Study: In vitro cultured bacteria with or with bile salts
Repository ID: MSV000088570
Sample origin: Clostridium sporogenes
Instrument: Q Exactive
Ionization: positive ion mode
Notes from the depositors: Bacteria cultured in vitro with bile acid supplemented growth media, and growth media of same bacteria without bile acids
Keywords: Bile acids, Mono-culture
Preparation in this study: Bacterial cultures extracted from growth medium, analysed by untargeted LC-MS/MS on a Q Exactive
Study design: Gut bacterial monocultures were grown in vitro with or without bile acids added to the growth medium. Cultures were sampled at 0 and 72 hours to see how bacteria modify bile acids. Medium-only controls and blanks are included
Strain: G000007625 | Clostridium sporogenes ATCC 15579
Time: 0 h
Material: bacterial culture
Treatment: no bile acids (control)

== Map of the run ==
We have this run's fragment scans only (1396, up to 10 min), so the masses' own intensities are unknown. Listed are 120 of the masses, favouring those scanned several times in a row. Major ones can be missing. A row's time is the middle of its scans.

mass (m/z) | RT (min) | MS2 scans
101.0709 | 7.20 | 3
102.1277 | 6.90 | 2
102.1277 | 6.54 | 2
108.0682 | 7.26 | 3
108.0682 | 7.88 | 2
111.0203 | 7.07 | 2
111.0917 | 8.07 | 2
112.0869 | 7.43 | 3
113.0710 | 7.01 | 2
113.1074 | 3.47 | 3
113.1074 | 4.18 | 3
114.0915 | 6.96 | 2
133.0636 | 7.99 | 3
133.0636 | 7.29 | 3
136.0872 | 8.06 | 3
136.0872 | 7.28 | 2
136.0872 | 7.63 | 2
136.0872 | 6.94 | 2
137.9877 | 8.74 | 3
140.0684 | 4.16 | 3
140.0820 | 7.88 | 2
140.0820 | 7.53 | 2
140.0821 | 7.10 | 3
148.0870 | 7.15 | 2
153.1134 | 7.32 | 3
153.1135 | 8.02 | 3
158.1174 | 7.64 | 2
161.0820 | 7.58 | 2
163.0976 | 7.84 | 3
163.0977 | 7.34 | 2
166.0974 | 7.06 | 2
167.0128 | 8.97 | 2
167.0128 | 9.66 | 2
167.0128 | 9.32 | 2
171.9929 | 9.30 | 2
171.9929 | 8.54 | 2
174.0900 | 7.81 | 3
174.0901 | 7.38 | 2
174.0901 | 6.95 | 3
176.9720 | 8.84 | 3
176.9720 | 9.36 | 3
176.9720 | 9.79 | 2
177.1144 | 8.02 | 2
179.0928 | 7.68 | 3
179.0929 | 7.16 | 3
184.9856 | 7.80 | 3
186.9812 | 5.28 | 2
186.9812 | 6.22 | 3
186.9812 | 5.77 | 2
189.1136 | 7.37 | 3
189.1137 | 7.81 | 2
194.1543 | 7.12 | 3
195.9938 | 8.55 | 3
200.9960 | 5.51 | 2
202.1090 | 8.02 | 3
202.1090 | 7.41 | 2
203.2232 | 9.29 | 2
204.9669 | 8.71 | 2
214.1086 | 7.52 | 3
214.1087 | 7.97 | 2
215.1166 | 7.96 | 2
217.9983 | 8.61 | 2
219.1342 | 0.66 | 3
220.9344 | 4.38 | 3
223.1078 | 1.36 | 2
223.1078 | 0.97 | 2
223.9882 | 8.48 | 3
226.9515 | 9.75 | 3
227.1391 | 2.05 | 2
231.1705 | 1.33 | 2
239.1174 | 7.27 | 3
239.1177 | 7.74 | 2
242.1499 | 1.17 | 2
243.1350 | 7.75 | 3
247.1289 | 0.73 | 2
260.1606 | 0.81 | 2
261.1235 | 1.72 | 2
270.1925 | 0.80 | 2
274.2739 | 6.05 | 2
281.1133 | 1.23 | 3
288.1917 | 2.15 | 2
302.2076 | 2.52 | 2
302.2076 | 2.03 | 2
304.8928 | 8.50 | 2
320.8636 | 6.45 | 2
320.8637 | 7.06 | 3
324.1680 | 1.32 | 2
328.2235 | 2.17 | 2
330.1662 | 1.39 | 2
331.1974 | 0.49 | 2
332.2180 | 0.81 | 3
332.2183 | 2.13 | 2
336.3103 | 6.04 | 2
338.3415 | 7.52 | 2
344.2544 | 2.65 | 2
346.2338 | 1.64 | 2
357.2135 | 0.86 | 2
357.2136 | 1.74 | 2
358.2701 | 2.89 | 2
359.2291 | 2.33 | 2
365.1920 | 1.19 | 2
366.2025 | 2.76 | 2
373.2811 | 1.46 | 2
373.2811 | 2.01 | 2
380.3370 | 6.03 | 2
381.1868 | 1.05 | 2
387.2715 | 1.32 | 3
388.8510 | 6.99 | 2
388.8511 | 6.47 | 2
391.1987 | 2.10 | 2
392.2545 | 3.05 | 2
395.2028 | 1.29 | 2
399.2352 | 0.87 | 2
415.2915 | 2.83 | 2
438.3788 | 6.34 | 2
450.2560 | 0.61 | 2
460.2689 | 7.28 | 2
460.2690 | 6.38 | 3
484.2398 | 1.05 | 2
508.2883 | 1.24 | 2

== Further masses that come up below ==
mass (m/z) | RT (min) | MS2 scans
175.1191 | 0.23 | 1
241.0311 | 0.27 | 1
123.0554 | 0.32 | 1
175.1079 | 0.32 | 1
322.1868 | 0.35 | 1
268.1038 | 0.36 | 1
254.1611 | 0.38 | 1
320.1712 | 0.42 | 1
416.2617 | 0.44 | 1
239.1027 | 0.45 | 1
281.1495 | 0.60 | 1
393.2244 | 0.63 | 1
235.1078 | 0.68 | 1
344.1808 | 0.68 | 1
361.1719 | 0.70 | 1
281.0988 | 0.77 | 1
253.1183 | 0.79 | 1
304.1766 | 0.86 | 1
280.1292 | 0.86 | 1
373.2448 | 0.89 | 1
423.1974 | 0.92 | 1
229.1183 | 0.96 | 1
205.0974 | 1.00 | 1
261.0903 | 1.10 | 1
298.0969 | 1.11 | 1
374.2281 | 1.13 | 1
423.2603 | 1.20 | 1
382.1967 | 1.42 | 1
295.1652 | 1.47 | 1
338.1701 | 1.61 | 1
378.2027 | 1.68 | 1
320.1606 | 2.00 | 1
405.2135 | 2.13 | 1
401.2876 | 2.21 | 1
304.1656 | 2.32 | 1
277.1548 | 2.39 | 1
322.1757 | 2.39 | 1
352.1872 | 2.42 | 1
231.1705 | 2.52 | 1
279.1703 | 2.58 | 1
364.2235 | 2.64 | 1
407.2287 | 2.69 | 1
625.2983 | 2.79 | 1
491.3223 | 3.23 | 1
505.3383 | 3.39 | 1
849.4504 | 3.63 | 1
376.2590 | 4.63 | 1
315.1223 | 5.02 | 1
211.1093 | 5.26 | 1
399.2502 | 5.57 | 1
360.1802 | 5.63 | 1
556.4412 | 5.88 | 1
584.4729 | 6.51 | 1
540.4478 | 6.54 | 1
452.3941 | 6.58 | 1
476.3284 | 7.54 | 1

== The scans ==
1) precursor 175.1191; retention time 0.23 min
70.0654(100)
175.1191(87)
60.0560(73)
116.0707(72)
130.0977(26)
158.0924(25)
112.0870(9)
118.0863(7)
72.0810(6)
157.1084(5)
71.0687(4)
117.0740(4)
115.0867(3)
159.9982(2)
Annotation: [M+H]+, C6H14N4O2, N(CCCC(N)C(=O)O)C(=N)N, Arginine [level 2].
Peaks:
  175.1191 C6H15N4O2+ precursor
  158.0924 C6H12N3O2+ loss of NH3
  157.1084 C6H13N4O+ loss of H2O
  130.0977 C5H12N3O+ loss of CH3NO
  116.0707 C5H10NO2+ (piece *CCCC(N)C(=O)O)
  115.0867 C5H11N2O+ loss of CH4N2O
  112.0870 C5H10N3+ loss of CH5NO2
  72.0810 C4H10N+
  70.0654 C4H8N+

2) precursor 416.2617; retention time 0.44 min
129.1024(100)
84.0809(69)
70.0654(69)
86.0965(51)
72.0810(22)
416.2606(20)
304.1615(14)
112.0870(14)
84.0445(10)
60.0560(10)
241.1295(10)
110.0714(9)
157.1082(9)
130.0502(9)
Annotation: Tentatively Ile-Gln-Arg, CCC(C)C(N)C(=O)NC(CCC(N)=O)C(=O)NC(CCCN=C(N)N)C(=O)O or a related isomer (C17H33N7O5, [M+H]+).
Peaks:
  416.2606 C17H34N7O5+ precursor
  304.1615 C11H22N5O5+
  241.1295 C10H17N4O3+
  157.1082 C6H13N4O+
  130.0502 C5H8NO3+
  112.0870 C5H10N3+
  110.0714 C5H8N3+
  86.0965 C5H12N+
  84.0809 C5H10N+
  84.0445 C4H6NO+
  72.0810 C4H10N+
  70.0654 C4H8N+

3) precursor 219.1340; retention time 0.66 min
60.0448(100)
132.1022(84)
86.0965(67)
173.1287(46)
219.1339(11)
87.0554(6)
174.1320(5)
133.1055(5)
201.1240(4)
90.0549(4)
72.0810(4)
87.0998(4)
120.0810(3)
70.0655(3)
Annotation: Serylleucine, C9H18N2O4, [M+H]+, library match (level 2). SMILES CC(C)CC(NC(=O)C(N)CO)C(=O)O Regioisomers cannot be ruled out by MS2.
Peaks:
  219.1339 C9H19N2O4+ precursor
  201.1240 C9H17N2O3+ loss of H2O
  173.1287 C8H17N2O2+ loss of CH2O2
  132.1022 C6H14NO2+ loss of C3H5NO2
  90.0549 C3H8NO2+
  87.0554 C3H7N2O+
  86.0965 C5H12N+
  72.0810 C4H10N+
  70.0655 C4H8N+
  60.0448 C2H6NO+

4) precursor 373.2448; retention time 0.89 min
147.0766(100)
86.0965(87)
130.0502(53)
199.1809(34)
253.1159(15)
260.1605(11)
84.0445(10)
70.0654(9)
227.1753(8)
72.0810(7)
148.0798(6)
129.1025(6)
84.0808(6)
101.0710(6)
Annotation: Tentatively Ile-Ile-Gln, CCC(C)C(N)C(=O)NC(C(=O)NC(CCC(N)=O)C(=O)O)C(C)CC or a related isomer (C17H32N4O5, [M+H]+).
Peaks:
  260.1605 C11H22N3O4+
  227.1753 C12H23N2O2+
  199.1809 C11H23N2O+
  147.0766 C5H11N2O3+
  130.0502 C5H8NO3+
  101.0710 C4H9N2O+
  86.0965 C5H12N+
  84.0808 C5H10N+
  84.0445 C4H6NO+
  72.0810 C4H10N+
  70.0654 C4H8N+
Possible structures for C17H32N4O5 [M+H]+ (probability):
  Ile-Ile-Gln, CCC(C)C(N)C(=O)NC(C(=O)NC(CCC(N)=O)C(=O)O)C(C)CC 0.12
  Ile-Leu-Gln, CCC(C)C(N)C(=O)NC(CC(C)C)C(=O)NC(CCC(N)=O)C(=O)O 0.04
  Leu-Leu-Gln, CC(C)CC(N)C(=O)NC(CC(C)C)C(=O)NC(CCC(N)=O)C(=O)O 0.03
  none of these 0.81

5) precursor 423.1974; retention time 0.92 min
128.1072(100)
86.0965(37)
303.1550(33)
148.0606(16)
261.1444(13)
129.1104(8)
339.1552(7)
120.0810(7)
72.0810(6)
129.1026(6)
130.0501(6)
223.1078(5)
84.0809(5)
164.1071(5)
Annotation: Tentatively N-Fructosyl isoleucylglutamate, CCC(C)C(NCC1(O)OCC(O)C(O)C1O)C(=O)NC(CCC(=O)O)C(=O)O or a related isomer (C17H30N2O10, [M+H]+).
Peaks:
  339.1552 C16H23N2O6+
  303.1550 C13H23N2O6+
  261.1444 C11H21N2O5+
  223.1078 C11H15N2O3+
  164.1071 C10H14NO+
  148.0606 C5H10NO4+
  130.0501 C5H8NO3+
  128.1072 C7H14NO+
  120.0810 C8H10N+
  86.0965 C5H12N+
  84.0809 C5H10N+
  72.0810 C4H10N+
Possible structures for C17H30N2O10 [M+H]+ (probability):
  N-Fructosyl isoleucylglutamate, CCC(C)C(NCC1(O)OCC(O)C(O)C1O)C(=O)NC(CCC(=O)O)C(=O)O 0.17
  none of these 0.83

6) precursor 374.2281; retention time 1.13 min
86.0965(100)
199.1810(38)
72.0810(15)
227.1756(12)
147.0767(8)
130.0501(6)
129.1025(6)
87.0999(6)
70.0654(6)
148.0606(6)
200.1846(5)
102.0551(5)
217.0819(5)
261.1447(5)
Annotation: Tentatively Ile-Ile-Glu, CCC(C)C(N)C(=O)NC(C(=O)NC(CCC(=O)O)C(=O)O)C(C)CC or a related isomer (C17H31N3O6, [M+H]+).
Peaks:
  261.1447 C11H21N2O5+
  227.1756 C12H23N2O2+
  217.0819 C8H13N2O5+
  199.1810 C11H23N2O+
  148.0606 C5H10NO4+
  147.0767 C5H11N2O3+
  130.0501 C5H8NO3+
  102.0551 C4H8NO2+
  86.0965 C5H12N+
  72.0810 C4H10N+
  70.0654 C4H8N+
Possible structures for C17H31N3O6 [M+H]+ (probability):
  Ile-Ile-Glu, CCC(C)C(N)C(=O)NC(C(=O)NC(CCC(=O)O)C(=O)O)C(C)CC 0.16
  Leu-Leu-Glu, CC(C)CC(N)C(=O)NC(CC(C)C)C(=O)NC(CCC(=O)O)C(=O)O 0.10
  Ile-Leu-Glu, CCC(C)C(N)C(=O)NC(CC(C)C)C(=O)NC(CCC(=O)O)C(=O)O 0.07
  Leu-Ile-Glu, CCC(C)C(NC(=O)C(N)CC(C)C)C(=O)NC(CCC(=O)O)C(=O)O 0.05
  none of these 0.62

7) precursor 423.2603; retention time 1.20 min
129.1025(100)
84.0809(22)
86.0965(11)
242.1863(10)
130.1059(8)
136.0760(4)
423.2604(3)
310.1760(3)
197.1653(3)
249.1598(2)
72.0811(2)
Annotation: Tentatively Lys-Leu-Tyr, CC(C)CC(NC(=O)C(N)CCCCN)C(=O)NC(Cc1ccc(O)cc1)C(=O)O or a related isomer (C21H34N4O5, [M+H]+). Likely class: Polypeptides.
Peaks:
  423.2604 C21H35N4O5+ precursor
  242.1863 C12H24N3O2+
  136.0760 C8H10NO+
  86.0965 C5H12N+
  84.0809 C5H10N+
Possible structures for C21H34N4O5 [M+H]+ (probability):
  Lys-Leu-Tyr, CC(C)CC(NC(=O)C(N)CCCCN)C(=O)NC(Cc1ccc(O)cc1)C(=O)O 0.24
  Lys-Ile-Tyr, CCC(C)C(NC(=O)C(N)CCCCN)C(=O)NC(Cc1ccc(O)cc1)C(=O)O 0.13
  Leu-Lys-Tyr, CC(C)CC(N)C(=O)NC(CCCCN)C(=O)NC(Cc1ccc(O)cc1)C(=O)O 0.11
  none of these 0.52

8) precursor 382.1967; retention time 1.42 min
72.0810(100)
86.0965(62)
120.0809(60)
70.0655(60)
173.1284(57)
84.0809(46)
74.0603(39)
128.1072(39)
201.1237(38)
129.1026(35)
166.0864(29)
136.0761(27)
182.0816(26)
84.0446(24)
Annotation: Tentatively Val-Thr-Tyr, CC(C)C(N)C(=O)NC(C(=O)NC(Cc1ccc(O)cc1)C(=O)O)C(C)O or a related isomer (C18H27N3O6, [M+H]+).
Peaks:
  201.1237 C9H17N2O3+
  182.0816 C9H12NO3+
  173.1284 C8H17N2O2+
  166.0864 C9H12NO2+
  136.0761 C8H10NO+
  128.1072 C7H14NO+
  120.0809 C8H10N+
  86.0965 C5H12N+
  84.0809 C5H10N+
  84.0446 C4H6NO+
  74.0603 C3H8NO+
  72.0810 C4H10N+
  70.0655 C4H8N+
Possible structures for C18H27N3O6 [M+H]+ (probability):
  Val-Thr-Tyr, CC(C)C(N)C(=O)NC(C(=O)NC(Cc1ccc(O)cc1)C(=O)O)C(C)O 0.10
  Thr-Val-Tyr, CC(C)C(NC(=O)C(N)C(C)O)C(=O)NC(Cc1ccc(O)cc1)C(=O)O 0.05
  none of these 0.85

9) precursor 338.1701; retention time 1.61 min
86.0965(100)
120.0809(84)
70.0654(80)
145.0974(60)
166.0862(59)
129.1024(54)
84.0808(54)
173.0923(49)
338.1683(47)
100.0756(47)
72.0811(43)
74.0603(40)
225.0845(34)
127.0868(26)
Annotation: Tentatively Thr-Ala-Phe, CC(NC(=O)C(N)C(C)O)C(=O)NC(Cc1ccccc1)C(=O)O or a related isomer (C16H23N3O5, [M+H]+).
Peaks:
  338.1683 C16H24N3O5+ precursor
  173.0923 C7H13N2O3+
  166.0862 C9H12NO2+
  145.0974 C6H13N2O2+
  127.0868 C6H11N2O+
  120.0809 C8H10N+
  100.0756 C5H10NO+
  86.0965 C5H12N+
  84.0808 C5H10N+
  74.0603 C3H8NO+
  72.0811 C4H10N+
  70.0654 C4H8N+
Possible structures for C16H23N3O5 [M+H]+ (probability):
  Thr-Ala-Phe, CC(NC(=O)C(N)C(C)O)C(=O)NC(Cc1ccccc1)C(=O)O 0.27
  Ala-Thr-Phe, CC(N)C(=O)NC(C(=O)NC(Cc1ccccc1)C(=O)O)C(C)O 0.05
  none of these 0.68

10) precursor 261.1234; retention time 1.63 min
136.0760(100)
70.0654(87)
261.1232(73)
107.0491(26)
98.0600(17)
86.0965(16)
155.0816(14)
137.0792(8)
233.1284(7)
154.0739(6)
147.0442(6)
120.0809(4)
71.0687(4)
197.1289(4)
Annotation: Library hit: cyclo(tyrosyl-prolyl); C14H16N2O3; [M+H]+; O=C1C(Cc2ccc(O)cc2)N=C(O)C2CCCN12.
Peaks:
  261.1232 C14H17N2O3+ precursor
  233.1284 C13H17N2O2+ loss of CO
  155.0816 C7H11N2O2+ (piece *C1N=C(O)C2CCCN2C1=O)
  147.0442 C9H7O2+
  136.0760 C8H10NO+ tyrosine immonium
  107.0491 C7H7O+ hydroxybenzyl
  98.0600 C5H8NO+
  70.0654 C4H8N+ pyrrolinium (proline/pyrrolidine immonium)

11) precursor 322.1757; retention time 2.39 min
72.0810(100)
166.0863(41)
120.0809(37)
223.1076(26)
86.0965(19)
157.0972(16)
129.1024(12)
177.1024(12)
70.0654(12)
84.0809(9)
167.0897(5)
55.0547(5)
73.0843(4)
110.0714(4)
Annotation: Tentatively Val-Gly-Phe, CC(C)C(N)C(=O)NCC(=O)NC(Cc1ccccc1)C(=O)O or a related isomer (C16H23N3O4, [M+H]+).
Peaks:
  223.1076 C11H15N2O3+ loss of C5H9NO
  177.1024 C10H13N2O+
  166.0863 C9H12NO2+
  157.0972 C7H13N2O2+
  120.0809 C8H10N+
  86.0965 C5H12N+
  84.0809 C5H10N+
  72.0810 C4H10N+
  70.0654 C4H8N+
  55.0547 C4H7+

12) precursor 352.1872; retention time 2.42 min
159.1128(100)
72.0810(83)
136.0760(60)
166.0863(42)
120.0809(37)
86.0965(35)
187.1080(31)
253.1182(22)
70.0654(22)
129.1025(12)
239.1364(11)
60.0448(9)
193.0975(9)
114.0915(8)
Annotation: Tentatively Val-Ser-Phe, CC(C)C(N)C(=O)NC(CO)C(=O)NC(Cc1ccccc1)C(=O)O or a related isomer (C17H25N3O5, [M+H]+).
Peaks:
  253.1182 C12H17N2O4+ loss of C5H9NO
  193.0975 C10H13N2O2+
  187.1080 C8H15N2O3+
  166.0863 C9H12NO2+
  159.1128 C7H15N2O2+
  136.0760 C8H10NO+
  120.0809 C8H10N+
  114.0915 C6H12NO+
  86.0965 C5H12N+
  72.0810 C4H10N+
  70.0654 C4H8N+
  60.0448 C2H6NO+

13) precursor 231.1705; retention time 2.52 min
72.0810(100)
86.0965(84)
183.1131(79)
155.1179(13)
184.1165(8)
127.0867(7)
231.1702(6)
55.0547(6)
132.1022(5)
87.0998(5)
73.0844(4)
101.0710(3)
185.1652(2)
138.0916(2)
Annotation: Level 3: C11H22N2O3 | [M+H]+ | ValylIsoleucine or isomer | CCC(C)C(NC(=O)C(N)C(C)C)C(=O)O.
Peaks:
  231.1702 C11H23N2O3+ precursor
  185.1652 C10H21N2O+ loss of CH2O2
  132.1022 C6H14NO2+ loss of C5H9NO
  86.0965 C5H12N+
  72.0810 C4H10N+
  55.0547 C4H7+

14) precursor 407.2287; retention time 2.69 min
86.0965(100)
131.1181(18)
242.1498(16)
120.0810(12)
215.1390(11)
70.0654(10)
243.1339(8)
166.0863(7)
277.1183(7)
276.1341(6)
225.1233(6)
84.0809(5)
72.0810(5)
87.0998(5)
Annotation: Tentatively Leu-Gln-Phe, CC(C)CC(N)C(=O)NC(CCC(N)=O)C(=O)NC(Cc1ccccc1)C(=O)O or a related isomer (C20H30N4O5, [M+H]+).
Peaks:
  277.1183 C14H17N2O4+
  276.1341 C14H18N3O3+
  243.1339 C11H19N2O4+
  242.1498 C11H20N3O3+
  225.1233 C11H17N2O3+
  215.1390 C10H19N2O3+
  166.0863 C9H12NO2+
  131.1181 C6H15N2O+
  120.0810 C8H10N+
  86.0965 C5H12N+
  84.0809 C5H10N+
  72.0810 C4H10N+
  70.0654 C4H8N+

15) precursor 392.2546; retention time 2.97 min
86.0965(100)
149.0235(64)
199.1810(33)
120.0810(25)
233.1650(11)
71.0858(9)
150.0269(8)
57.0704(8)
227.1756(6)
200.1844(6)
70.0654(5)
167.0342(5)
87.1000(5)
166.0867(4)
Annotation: Tentatively Leu-Leu-Phe, CC(C)CC(N)C(=O)NC(CC(C)C)C(=O)NC(Cc1ccccc1)C(=O)O or a related isomer (C21H33N3O4, [M+H]+).
Peaks:
  233.1650 C14H21N2O+
  227.1756 C12H23N2O2+
  199.1810 C11H23N2O+
  167.0342 C8H7O4+
  166.0867 C9H12NO2+
  149.0235 C8H5O3+
  120.0810 C8H10N+
  86.0965 C5H12N+
  71.0858 C5H11+
  70.0654 C4H8N+
  57.0704 C4H9+
Possible structures for C21H33N3O4 [M+H]+ (probability):
  Leu-Leu-Phe, CC(C)CC(N)C(=O)NC(CC(C)C)C(=O)NC(Cc1ccccc1)C(=O)O 0.23
  Leu-Ile-Phe, CCC(C)C(NC(=O)C(N)CC(C)C)C(=O)NC(Cc1ccccc1)C(=O)O 0.10
  Ile-Leu-Phe, CCC(C)C(N)C(=O)NC(CC(C)C)C(=O)NC(Cc1ccccc1)C(=O)O 0.06
  Ile-Ile-Phe, CCC(C)C(N)C(=O)NC(C(=O)NC(Cc1ccccc1)C(=O)O)C(C)CC 0.06
  none of these 0.55

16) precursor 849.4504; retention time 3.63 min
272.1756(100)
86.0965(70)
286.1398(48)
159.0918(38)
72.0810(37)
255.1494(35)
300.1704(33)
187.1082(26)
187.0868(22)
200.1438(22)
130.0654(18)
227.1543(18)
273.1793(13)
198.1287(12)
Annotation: Tentatively CCC(C)C(NC(=O)C(N)Cc1c[nH]c2ccccc12)C(=O)NC(CC(C)C)C(=O)NCC(=O)NC(CC(=O)O)C(=O)NC(C(=O)NC(Cc1ccccc1)C(=O)O)C(C)C or a related isomer (C43H60N8O10, [M+H]+).
Peaks:
  300.1704 C17H22N3O2+
  286.1398 C12H20N3O5+
  272.1756 C16H22N3O+
  255.1494 C16H19N2O+
  227.1543 C15H19N2+
  200.1438 C14H18N+
  198.1287 C14H16N+
  187.1082 C8H15N2O3+
  187.0868 C11H11N2O+
  159.0918 C10H11N2+
  130.0654 C9H8N+
  86.0965 C5H12N+
  72.0810 C4H10N+

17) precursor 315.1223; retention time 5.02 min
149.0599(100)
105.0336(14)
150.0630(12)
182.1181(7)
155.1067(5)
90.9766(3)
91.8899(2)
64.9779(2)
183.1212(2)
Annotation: Likely Diethylene glycol dibenzoate, O=C(OCCOCCOC(=O)c1ccccc1)c1ccccc1 (C18H18O5, [M+H]+). A better scan would help confirm this.
Peaks:
  149.0599 C9H9O2+ (piece *CCOC(=O)c1ccccc1)
  105.0336 C7H5O+ benzoyl
Possible structures for C18H18O5 [M+H]+ (probability):
  Diethylene glycol dibenzoate, O=C(OCCOCCOC(=O)c1ccccc1)c1ccccc1 0.78
  none of these 0.22

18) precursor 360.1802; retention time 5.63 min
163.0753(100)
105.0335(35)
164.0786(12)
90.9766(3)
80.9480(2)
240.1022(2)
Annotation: [M+NH4]+ of C20H22O5; best candidate, uncertain: Di(propylene glycol) dibenzoate, CC(COCC(C)OC(=O)c1ccccc1)OC(=O)c1ccccc1.
Peaks:
  163.0753 C10H11O2+
  105.0335 C7H5O+
Possible structures for C20H22O5 [M+NH4]+ (probability):
  Di(propylene glycol) dibenzoate, CC(COCC(C)OC(=O)c1ccccc1)OC(=O)c1ccccc1 0.63
  2-(2-benzoyloxypropoxy)propyl benzoate, CC(COC(=O)c1ccccc1)OCC(C)OC(=O)c1ccccc1 0.14
  2-(1-benzoyloxypropan-2-yloxy)propyl benzoate, CC(COC(=O)c1ccccc1)OC(C)COC(=O)c1ccccc1 0.06
  3-(3-benzoyloxypropoxy)propyl benzoate, O=C(OCCCOCCCOC(=O)c1ccccc1)c1ccccc1 0.04
  none of these 0.13

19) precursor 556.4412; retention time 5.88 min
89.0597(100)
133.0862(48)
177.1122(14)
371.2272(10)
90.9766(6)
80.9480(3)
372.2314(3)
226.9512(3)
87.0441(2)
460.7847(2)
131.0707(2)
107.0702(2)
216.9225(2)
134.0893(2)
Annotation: Likely Octaethylene glycol monododecyl ether, CCCCCCCCCCCCOCCOCCOCCOCCOCCOCCOCCOCCO or a close isomer (C28H58O9, [M+NH4]+).
Peaks:
  371.2272 C16H35O9+
  177.1122 C8H17O4+
  133.0862 C6H13O3+
  89.0597 C4H9O2+

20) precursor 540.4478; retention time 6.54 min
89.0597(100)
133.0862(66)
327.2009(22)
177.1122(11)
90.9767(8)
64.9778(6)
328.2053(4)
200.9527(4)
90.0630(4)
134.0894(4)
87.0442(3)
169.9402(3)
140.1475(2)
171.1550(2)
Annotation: Tentatively CCCCCCCCCCCCCCOCCOCCOCCOCCOCCOCCOCCO or a related isomer (C28H58O8, [M+NH4]+). Likely class: Organooxygen compounds.
Peaks:
  327.2009 C14H31O8+

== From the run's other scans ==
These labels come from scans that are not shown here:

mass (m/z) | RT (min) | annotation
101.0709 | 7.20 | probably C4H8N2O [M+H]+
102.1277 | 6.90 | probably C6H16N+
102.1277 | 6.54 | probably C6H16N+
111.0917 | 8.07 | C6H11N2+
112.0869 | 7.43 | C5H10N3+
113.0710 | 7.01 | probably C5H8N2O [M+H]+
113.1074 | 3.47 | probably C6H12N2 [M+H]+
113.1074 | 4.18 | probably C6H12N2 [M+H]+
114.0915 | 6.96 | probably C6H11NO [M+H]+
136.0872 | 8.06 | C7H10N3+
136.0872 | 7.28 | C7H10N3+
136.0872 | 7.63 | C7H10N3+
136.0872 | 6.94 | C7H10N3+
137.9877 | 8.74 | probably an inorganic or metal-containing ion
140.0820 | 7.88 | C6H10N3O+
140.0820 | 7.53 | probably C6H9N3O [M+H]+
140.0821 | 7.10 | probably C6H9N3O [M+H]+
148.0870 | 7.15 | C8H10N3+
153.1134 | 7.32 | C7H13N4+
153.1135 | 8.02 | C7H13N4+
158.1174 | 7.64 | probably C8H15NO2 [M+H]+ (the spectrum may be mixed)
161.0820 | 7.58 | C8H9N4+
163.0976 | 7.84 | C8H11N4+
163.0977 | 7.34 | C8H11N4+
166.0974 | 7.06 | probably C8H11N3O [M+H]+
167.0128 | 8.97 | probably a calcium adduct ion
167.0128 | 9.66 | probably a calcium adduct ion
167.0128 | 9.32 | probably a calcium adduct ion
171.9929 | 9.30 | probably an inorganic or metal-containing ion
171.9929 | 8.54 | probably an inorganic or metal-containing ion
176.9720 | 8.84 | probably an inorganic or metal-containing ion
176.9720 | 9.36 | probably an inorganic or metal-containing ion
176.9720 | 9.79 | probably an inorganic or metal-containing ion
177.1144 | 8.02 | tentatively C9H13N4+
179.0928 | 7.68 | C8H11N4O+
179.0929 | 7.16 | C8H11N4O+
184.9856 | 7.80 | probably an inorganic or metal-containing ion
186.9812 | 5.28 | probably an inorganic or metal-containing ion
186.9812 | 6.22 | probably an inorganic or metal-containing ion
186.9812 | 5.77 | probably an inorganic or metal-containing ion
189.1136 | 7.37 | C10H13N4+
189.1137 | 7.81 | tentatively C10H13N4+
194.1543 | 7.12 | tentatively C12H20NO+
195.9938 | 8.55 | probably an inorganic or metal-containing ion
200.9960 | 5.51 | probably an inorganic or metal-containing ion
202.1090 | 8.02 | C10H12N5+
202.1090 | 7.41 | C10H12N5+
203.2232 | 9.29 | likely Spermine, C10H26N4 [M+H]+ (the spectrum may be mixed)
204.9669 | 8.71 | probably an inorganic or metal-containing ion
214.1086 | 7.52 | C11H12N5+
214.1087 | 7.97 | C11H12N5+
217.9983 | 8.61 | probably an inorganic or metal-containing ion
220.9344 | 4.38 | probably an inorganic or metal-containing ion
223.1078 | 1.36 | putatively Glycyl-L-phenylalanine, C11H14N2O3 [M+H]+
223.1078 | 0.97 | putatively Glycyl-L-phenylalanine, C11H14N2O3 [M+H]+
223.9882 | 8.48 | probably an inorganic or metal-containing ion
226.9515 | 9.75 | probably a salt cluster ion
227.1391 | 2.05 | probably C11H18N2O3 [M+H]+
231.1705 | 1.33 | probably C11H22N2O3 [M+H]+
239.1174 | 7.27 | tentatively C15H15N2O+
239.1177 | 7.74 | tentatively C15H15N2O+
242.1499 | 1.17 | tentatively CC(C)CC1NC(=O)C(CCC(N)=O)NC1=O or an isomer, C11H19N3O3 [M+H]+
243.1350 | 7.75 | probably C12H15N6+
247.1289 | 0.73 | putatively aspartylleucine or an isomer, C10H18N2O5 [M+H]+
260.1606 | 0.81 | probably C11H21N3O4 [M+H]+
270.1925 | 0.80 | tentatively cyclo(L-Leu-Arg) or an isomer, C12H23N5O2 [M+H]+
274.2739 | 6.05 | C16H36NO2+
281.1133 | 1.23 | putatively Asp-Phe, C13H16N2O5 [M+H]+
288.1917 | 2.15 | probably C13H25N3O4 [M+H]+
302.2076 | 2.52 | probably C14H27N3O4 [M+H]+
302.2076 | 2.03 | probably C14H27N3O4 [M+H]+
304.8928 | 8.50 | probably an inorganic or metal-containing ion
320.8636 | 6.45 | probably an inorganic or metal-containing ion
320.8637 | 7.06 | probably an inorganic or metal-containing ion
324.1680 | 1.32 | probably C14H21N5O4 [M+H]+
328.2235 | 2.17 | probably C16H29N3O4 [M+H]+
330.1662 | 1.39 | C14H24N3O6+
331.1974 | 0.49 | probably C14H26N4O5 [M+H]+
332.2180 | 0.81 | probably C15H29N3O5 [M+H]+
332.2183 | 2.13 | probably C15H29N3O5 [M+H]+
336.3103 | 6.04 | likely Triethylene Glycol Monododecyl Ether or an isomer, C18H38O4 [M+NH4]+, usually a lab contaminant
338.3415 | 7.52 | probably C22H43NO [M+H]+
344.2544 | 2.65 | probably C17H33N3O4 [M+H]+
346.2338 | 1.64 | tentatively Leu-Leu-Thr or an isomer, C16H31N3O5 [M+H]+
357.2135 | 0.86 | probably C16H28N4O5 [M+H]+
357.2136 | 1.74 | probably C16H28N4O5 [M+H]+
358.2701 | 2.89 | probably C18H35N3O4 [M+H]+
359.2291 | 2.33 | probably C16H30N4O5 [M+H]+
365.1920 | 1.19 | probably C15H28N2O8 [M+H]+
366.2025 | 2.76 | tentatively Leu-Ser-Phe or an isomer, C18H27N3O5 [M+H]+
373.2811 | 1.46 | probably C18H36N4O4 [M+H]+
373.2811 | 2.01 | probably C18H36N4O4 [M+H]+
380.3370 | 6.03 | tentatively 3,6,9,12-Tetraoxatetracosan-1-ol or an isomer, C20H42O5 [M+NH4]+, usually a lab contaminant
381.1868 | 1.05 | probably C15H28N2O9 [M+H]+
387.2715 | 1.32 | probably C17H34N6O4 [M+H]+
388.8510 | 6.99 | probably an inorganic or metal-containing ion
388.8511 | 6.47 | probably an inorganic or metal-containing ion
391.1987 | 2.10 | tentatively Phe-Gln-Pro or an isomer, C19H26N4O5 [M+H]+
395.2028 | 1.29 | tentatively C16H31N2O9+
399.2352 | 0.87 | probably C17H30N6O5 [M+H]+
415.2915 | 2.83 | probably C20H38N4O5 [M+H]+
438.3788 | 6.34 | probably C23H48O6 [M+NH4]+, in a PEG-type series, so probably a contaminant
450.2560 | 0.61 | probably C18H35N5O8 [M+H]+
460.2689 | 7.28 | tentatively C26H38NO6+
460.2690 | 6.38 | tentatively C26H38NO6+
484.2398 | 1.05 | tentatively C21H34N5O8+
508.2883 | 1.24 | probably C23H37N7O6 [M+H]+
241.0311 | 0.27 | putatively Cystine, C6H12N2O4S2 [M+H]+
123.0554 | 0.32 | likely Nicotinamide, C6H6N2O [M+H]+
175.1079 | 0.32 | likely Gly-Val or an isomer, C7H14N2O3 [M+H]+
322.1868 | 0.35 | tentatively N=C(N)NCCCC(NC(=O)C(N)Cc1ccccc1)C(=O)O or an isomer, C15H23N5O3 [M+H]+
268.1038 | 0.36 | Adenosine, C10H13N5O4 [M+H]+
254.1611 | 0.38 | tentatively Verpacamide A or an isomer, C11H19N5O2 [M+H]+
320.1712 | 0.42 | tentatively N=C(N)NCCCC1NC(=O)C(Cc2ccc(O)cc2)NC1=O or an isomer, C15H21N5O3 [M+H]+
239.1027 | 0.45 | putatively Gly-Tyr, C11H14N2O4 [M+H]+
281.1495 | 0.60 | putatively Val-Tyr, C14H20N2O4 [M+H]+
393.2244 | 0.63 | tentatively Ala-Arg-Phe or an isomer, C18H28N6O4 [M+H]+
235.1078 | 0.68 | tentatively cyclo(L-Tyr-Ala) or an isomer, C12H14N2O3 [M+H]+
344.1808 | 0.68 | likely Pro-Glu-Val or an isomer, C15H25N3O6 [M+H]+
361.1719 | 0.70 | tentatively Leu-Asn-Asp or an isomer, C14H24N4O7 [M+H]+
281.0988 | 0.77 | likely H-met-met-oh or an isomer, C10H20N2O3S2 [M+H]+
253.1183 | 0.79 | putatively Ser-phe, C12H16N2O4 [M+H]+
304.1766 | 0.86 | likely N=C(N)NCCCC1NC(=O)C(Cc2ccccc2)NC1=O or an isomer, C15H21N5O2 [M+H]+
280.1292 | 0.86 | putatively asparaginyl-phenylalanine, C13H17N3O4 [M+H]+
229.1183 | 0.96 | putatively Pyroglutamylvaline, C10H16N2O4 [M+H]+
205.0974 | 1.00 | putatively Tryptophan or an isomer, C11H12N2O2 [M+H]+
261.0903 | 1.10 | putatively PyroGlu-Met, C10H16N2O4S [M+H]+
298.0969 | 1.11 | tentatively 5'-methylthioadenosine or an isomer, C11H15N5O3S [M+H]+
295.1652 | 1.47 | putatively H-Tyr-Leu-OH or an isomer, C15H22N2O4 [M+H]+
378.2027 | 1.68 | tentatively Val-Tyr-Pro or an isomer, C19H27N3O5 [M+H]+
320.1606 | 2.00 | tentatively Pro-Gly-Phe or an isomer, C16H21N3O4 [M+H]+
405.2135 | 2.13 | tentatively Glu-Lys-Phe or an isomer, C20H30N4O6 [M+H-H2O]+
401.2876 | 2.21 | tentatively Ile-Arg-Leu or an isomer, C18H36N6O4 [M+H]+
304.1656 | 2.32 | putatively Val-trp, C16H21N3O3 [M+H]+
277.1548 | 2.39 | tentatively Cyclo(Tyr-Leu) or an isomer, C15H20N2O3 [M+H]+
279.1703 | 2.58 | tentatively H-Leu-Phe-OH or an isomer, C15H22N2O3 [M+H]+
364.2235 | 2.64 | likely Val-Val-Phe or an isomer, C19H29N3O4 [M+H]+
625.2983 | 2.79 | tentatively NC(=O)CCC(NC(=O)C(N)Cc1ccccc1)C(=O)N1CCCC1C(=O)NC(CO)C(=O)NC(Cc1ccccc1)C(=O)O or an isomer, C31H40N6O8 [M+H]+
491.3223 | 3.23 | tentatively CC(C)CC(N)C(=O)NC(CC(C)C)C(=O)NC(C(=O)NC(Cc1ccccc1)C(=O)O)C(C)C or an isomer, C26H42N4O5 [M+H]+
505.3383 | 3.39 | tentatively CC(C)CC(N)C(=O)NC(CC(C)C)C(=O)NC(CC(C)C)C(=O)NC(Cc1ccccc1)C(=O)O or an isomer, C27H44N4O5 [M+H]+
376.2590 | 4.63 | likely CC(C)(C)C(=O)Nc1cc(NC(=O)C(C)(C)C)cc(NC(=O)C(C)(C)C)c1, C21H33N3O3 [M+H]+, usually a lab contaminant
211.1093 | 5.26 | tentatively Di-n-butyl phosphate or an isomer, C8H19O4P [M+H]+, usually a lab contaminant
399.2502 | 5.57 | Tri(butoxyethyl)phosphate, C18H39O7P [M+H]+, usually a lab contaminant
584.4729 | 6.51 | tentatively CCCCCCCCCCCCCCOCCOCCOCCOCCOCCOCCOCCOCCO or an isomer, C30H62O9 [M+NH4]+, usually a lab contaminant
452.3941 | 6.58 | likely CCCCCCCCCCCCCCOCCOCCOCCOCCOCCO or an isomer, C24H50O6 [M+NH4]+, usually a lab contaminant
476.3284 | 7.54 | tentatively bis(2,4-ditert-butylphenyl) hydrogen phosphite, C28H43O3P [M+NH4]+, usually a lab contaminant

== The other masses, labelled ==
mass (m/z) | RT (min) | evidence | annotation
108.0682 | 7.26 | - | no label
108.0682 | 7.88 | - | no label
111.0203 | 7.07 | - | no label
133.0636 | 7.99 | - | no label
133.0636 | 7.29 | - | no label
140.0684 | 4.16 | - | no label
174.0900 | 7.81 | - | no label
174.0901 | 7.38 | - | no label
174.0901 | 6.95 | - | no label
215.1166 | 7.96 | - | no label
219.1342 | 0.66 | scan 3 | putatively Serylleucine or an isomer, C9H18N2O4 [M+H]+
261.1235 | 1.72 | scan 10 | putatively cyclo(tyrosyl-prolyl), C14H16N2O3 [M+H]+
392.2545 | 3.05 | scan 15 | tentatively Leu-Leu-Phe or an isomer, C21H33N3O4 [M+H]+
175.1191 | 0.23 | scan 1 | putatively Arginine, C6H14N4O2 [M+H]+
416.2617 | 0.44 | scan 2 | tentatively Ile-Gln-Arg or an isomer, C17H33N7O5 [M+H]+
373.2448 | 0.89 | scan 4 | tentatively Ile-Ile-Gln or an isomer, C17H32N4O5 [M+H]+
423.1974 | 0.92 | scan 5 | tentatively N-Fructosyl isoleucylglutamate or an isomer, C17H30N2O10 [M+H]+
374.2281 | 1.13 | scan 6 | tentatively Ile-Ile-Glu or an isomer, C17H31N3O6 [M+H]+
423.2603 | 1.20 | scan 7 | tentatively Lys-Leu-Tyr or an isomer, C21H34N4O5 [M+H]+
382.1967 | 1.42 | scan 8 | tentatively Val-Thr-Tyr or an isomer, C18H27N3O6 [M+H]+
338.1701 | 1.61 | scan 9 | tentatively Thr-Ala-Phe or an isomer, C16H23N3O5 [M+H]+
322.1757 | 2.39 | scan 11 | tentatively Val-Gly-Phe or an isomer, C16H23N3O4 [M+H]+
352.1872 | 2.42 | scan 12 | tentatively Val-Ser-Phe or an isomer, C17H25N3O5 [M+H]+
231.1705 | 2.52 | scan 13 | tentatively ValylIsoleucine or an isomer, C11H22N2O3 [M+H]+
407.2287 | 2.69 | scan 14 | tentatively Leu-Gln-Phe or an isomer, C20H30N4O5 [M+H]+
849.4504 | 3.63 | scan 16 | tentatively CCC(C)C(NC(=O)C(N)Cc1c[nH]c2ccccc12)C(=O)NC(CC(C)C)C(=O)NCC(=O)NC(CC(=O)O)C(=O)NC(C(=O)NC(Cc1ccccc1)C(=O)O)C(C)C or an isomer, C43H60N8O10 [M+H]+
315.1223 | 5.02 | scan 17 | likely Diethylene glycol dibenzoate, C18H18O5 [M+H]+, usually a lab contaminant
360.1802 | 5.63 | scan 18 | tentatively Di(propylene glycol) dibenzoate, C20H22O5 [M+NH4]+, usually a lab contaminant
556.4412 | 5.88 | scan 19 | likely Octaethylene glycol monododecyl ether or an isomer, C28H58O9 [M+NH4]+, usually a lab contaminant
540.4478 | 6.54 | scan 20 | tentatively CCCCCCCCCCCCCCOCCOCCOCCOCCOCCOCCOCCO or an isomer, C28H58O8 [M+NH4]+, usually a lab contaminant

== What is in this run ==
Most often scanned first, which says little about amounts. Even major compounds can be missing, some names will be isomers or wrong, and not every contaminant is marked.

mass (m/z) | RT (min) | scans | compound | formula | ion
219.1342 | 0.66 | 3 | putatively Serylleucine or an isomer | C9H18N2O4 | [M+H]+
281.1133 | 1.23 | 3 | putatively Asp-Phe | C13H16N2O5 | [M+H]+
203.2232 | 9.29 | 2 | likely Spermine (the spectrum may be mixed) | C10H26N4 | [M+H]+
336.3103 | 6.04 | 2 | likely Triethylene Glycol Monododecyl Ether or an isomer, usually a lab contaminant | C18H38O4 | [M+NH4]+
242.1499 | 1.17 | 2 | tentatively CC(C)CC1NC(=O)C(CCC(N)=O)NC1=O or an isomer | C11H19N3O3 | [M+H]+
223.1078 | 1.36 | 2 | putatively Glycyl-L-phenylalanine | C11H14N2O3 | [M+H]+
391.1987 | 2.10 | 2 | tentatively Phe-Gln-Pro or an isomer | C19H26N4O5 | [M+H]+
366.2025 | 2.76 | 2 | tentatively Leu-Ser-Phe or an isomer | C18H27N3O5 | [M+H]+
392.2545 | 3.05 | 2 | tentatively Leu-Leu-Phe or an isomer | C21H33N3O4 | [M+H]+
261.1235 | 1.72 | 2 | putatively cyclo(tyrosyl-prolyl) | C14H16N2O3 | [M+H]+
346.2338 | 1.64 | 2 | tentatively Leu-Leu-Thr or an isomer | C16H31N3O5 | [M+H]+
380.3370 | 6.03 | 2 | tentatively 3,6,9,12-Tetraoxatetracosan-1-ol or an isomer, usually a lab contaminant | C20H42O5 | [M+NH4]+
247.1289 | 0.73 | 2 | putatively aspartylleucine or an isomer | C10H18N2O5 | [M+H]+
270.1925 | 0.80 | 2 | tentatively cyclo(L-Leu-Arg) or an isomer | C12H23N5O2 | [M+H]+
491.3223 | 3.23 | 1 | tentatively CC(C)CC(N)C(=O)NC(CC(C)C)C(=O)NC(C(=O)NC(Cc1ccccc1)C(=O)O)C(C)C or an isomer | C26H42N4O5 | [M+H]+
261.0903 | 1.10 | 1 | putatively PyroGlu-Met | C10H16N2O4S | [M+H]+
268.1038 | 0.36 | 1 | Adenosine | C10H13N5O4 | [M+H]+
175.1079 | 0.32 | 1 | likely Gly-Val or an isomer | C7H14N2O3 | [M+H]+
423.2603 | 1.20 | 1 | tentatively Lys-Leu-Tyr or an isomer | C21H34N4O5 | [M+H]+
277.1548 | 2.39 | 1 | tentatively Cyclo(Tyr-Leu) or an isomer | C15H20N2O3 | [M+H]+
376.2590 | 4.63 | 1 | likely CC(C)(C)C(=O)Nc1cc(NC(=O)C(C)(C)C)cc(NC(=O)C(C)(C)C)c1, usually a lab contaminant | C21H33N3O3 | [M+H]+
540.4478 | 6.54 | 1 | tentatively CCCCCCCCCCCCCCOCCOCCOCCOCCOCCOCCOCCO or an isomer, usually a lab contaminant | C28H58O8 | [M+NH4]+
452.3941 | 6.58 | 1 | likely CCCCCCCCCCCCCCOCCOCCOCCOCCOCCO or an isomer, usually a lab contaminant | C24H50O6 | [M+NH4]+
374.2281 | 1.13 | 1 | tentatively Ile-Ile-Glu or an isomer | C17H31N3O6 | [M+H]+
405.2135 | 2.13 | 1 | tentatively Glu-Lys-Phe or an isomer | C20H30N4O6 | [M+H-H2O]+
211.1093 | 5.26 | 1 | tentatively Di-n-butyl phosphate or an isomer, usually a lab contaminant | C8H19O4P | [M+H]+
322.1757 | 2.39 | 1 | tentatively Val-Gly-Phe or an isomer | C16H23N3O4 | [M+H]+
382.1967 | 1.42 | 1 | tentatively Val-Thr-Tyr or an isomer | C18H27N3O6 | [M+H]+
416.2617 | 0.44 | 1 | tentatively Ile-Gln-Arg or an isomer | C17H33N7O5 | [M+H]+
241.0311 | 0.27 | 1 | putatively Cystine | C6H12N2O4S2 | [M+H]+
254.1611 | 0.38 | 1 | tentatively Verpacamide A or an isomer | C11H19N5O2 | [M+H]+
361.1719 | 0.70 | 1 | tentatively Leu-Asn-Asp or an isomer | C14H24N4O7 | [M+H]+
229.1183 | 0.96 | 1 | putatively Pyroglutamylvaline | C10H16N2O4 | [M+H]+
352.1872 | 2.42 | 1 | tentatively Val-Ser-Phe or an isomer | C17H25N3O5 | [M+H]+
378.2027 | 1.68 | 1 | tentatively Val-Tyr-Pro or an isomer | C19H27N3O5 | [M+H]+
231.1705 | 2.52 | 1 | tentatively ValylIsoleucine or an isomer | C11H22N2O3 | [M+H]+
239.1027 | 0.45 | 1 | putatively Gly-Tyr | C11H14N2O4 | [M+H]+
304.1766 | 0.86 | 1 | likely N=C(N)NCCCC1NC(=O)C(Cc2ccccc2)NC1=O or an isomer | C15H21N5O2 | [M+H]+
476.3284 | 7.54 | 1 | tentatively bis(2,4-ditert-butylphenyl) hydrogen phosphite, usually a lab contaminant | C28H43O3P | [M+NH4]+
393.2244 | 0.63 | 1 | tentatively Ala-Arg-Phe or an isomer | C18H28N6O4 | [M+H]+
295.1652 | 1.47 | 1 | putatively H-Tyr-Leu-OH or an isomer | C15H22N2O4 | [M+H]+
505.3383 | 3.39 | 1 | tentatively CC(C)CC(N)C(=O)NC(CC(C)C)C(=O)NC(CC(C)C)C(=O)NC(Cc1ccccc1)C(=O)O or an isomer | C27H44N4O5 | [M+H]+
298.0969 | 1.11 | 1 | tentatively 5'-methylthioadenosine or an isomer | C11H15N5O3S | [M+H]+
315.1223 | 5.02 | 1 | likely Diethylene glycol dibenzoate, usually a lab contaminant | C18H18O5 | [M+H]+
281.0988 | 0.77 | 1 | likely H-met-met-oh or an isomer | C10H20N2O3S2 | [M+H]+
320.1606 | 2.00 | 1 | tentatively Pro-Gly-Phe or an isomer | C16H21N3O4 | [M+H]+
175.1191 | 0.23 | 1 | putatively Arginine | C6H14N4O2 | [M+H]+
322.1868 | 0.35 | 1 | tentatively N=C(N)NCCCC(NC(=O)C(N)Cc1ccccc1)C(=O)O or an isomer | C15H23N5O3 | [M+H]+
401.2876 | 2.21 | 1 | tentatively Ile-Arg-Leu or an isomer | C18H36N6O4 | [M+H]+
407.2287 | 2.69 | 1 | tentatively Leu-Gln-Phe or an isomer | C20H30N4O5 | [M+H]+
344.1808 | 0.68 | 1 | likely Pro-Glu-Val or an isomer | C15H25N3O6 | [M+H]+
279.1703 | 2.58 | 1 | tentatively H-Leu-Phe-OH or an isomer | C15H22N2O3 | [M+H]+
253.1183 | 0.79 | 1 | putatively Ser-phe | C12H16N2O4 | [M+H]+
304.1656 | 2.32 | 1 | putatively Val-trp | C16H21N3O3 | [M+H]+
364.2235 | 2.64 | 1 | likely Val-Val-Phe or an isomer | C19H29N3O4 | [M+H]+
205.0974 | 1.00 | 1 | putatively Tryptophan or an isomer | C11H12N2O2 | [M+H]+
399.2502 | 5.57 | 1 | Tri(butoxyethyl)phosphate, usually a lab contaminant | C18H39O7P | [M+H]+
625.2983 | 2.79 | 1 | tentatively NC(=O)CCC(NC(=O)C(N)Cc1ccccc1)C(=O)N1CCCC1C(=O)NC(CO)C(=O)NC(Cc1ccccc1)C(=O)O or an isomer | C31H40N6O8 | [M+H]+
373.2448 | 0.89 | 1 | tentatively Ile-Ile-Gln or an isomer | C17H32N4O5 | [M+H]+
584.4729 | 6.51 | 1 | tentatively CCCCCCCCCCCCCCOCCOCCOCCOCCOCCOCCOCCOCCO or an isomer, usually a lab contaminant | C30H62O9 | [M+NH4]+
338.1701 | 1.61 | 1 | tentatively Thr-Ala-Phe or an isomer | C16H23N3O5 | [M+H]+
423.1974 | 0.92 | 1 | tentatively N-Fructosyl isoleucylglutamate or an isomer | C17H30N2O10 | [M+H]+
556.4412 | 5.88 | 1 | likely Octaethylene glycol monododecyl ether or an isomer, usually a lab contaminant | C28H58O9 | [M+NH4]+
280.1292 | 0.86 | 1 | putatively asparaginyl-phenylalanine | C13H17N3O4 | [M+H]+
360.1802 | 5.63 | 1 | tentatively Di(propylene glycol) dibenzoate, usually a lab contaminant | C20H22O5 | [M+NH4]+
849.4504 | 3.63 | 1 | tentatively CCC(C)C(NC(=O)C(N)Cc1c[nH]c2ccccc12)C(=O)NC(CC(C)C)C(=O)NCC(=O)NC(CC(=O)O)C(=O)NC(C(=O)NC(Cc1ccccc1)C(=O)O)C(C)C or an isomer | C43H60N8O10 | [M+H]+
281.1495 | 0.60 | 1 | putatively Val-Tyr | C14H20N2O4 | [M+H]+
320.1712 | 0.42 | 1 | tentatively N=C(N)NCCCC1NC(=O)C(Cc2ccc(O)cc2)NC1=O or an isomer | C15H21N5O3 | [M+H]+
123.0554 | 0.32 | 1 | likely Nicotinamide | C6H6N2O | [M+H]+
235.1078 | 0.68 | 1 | tentatively cyclo(L-Tyr-Ala) or an isomer | C12H14N2O3 | [M+H]+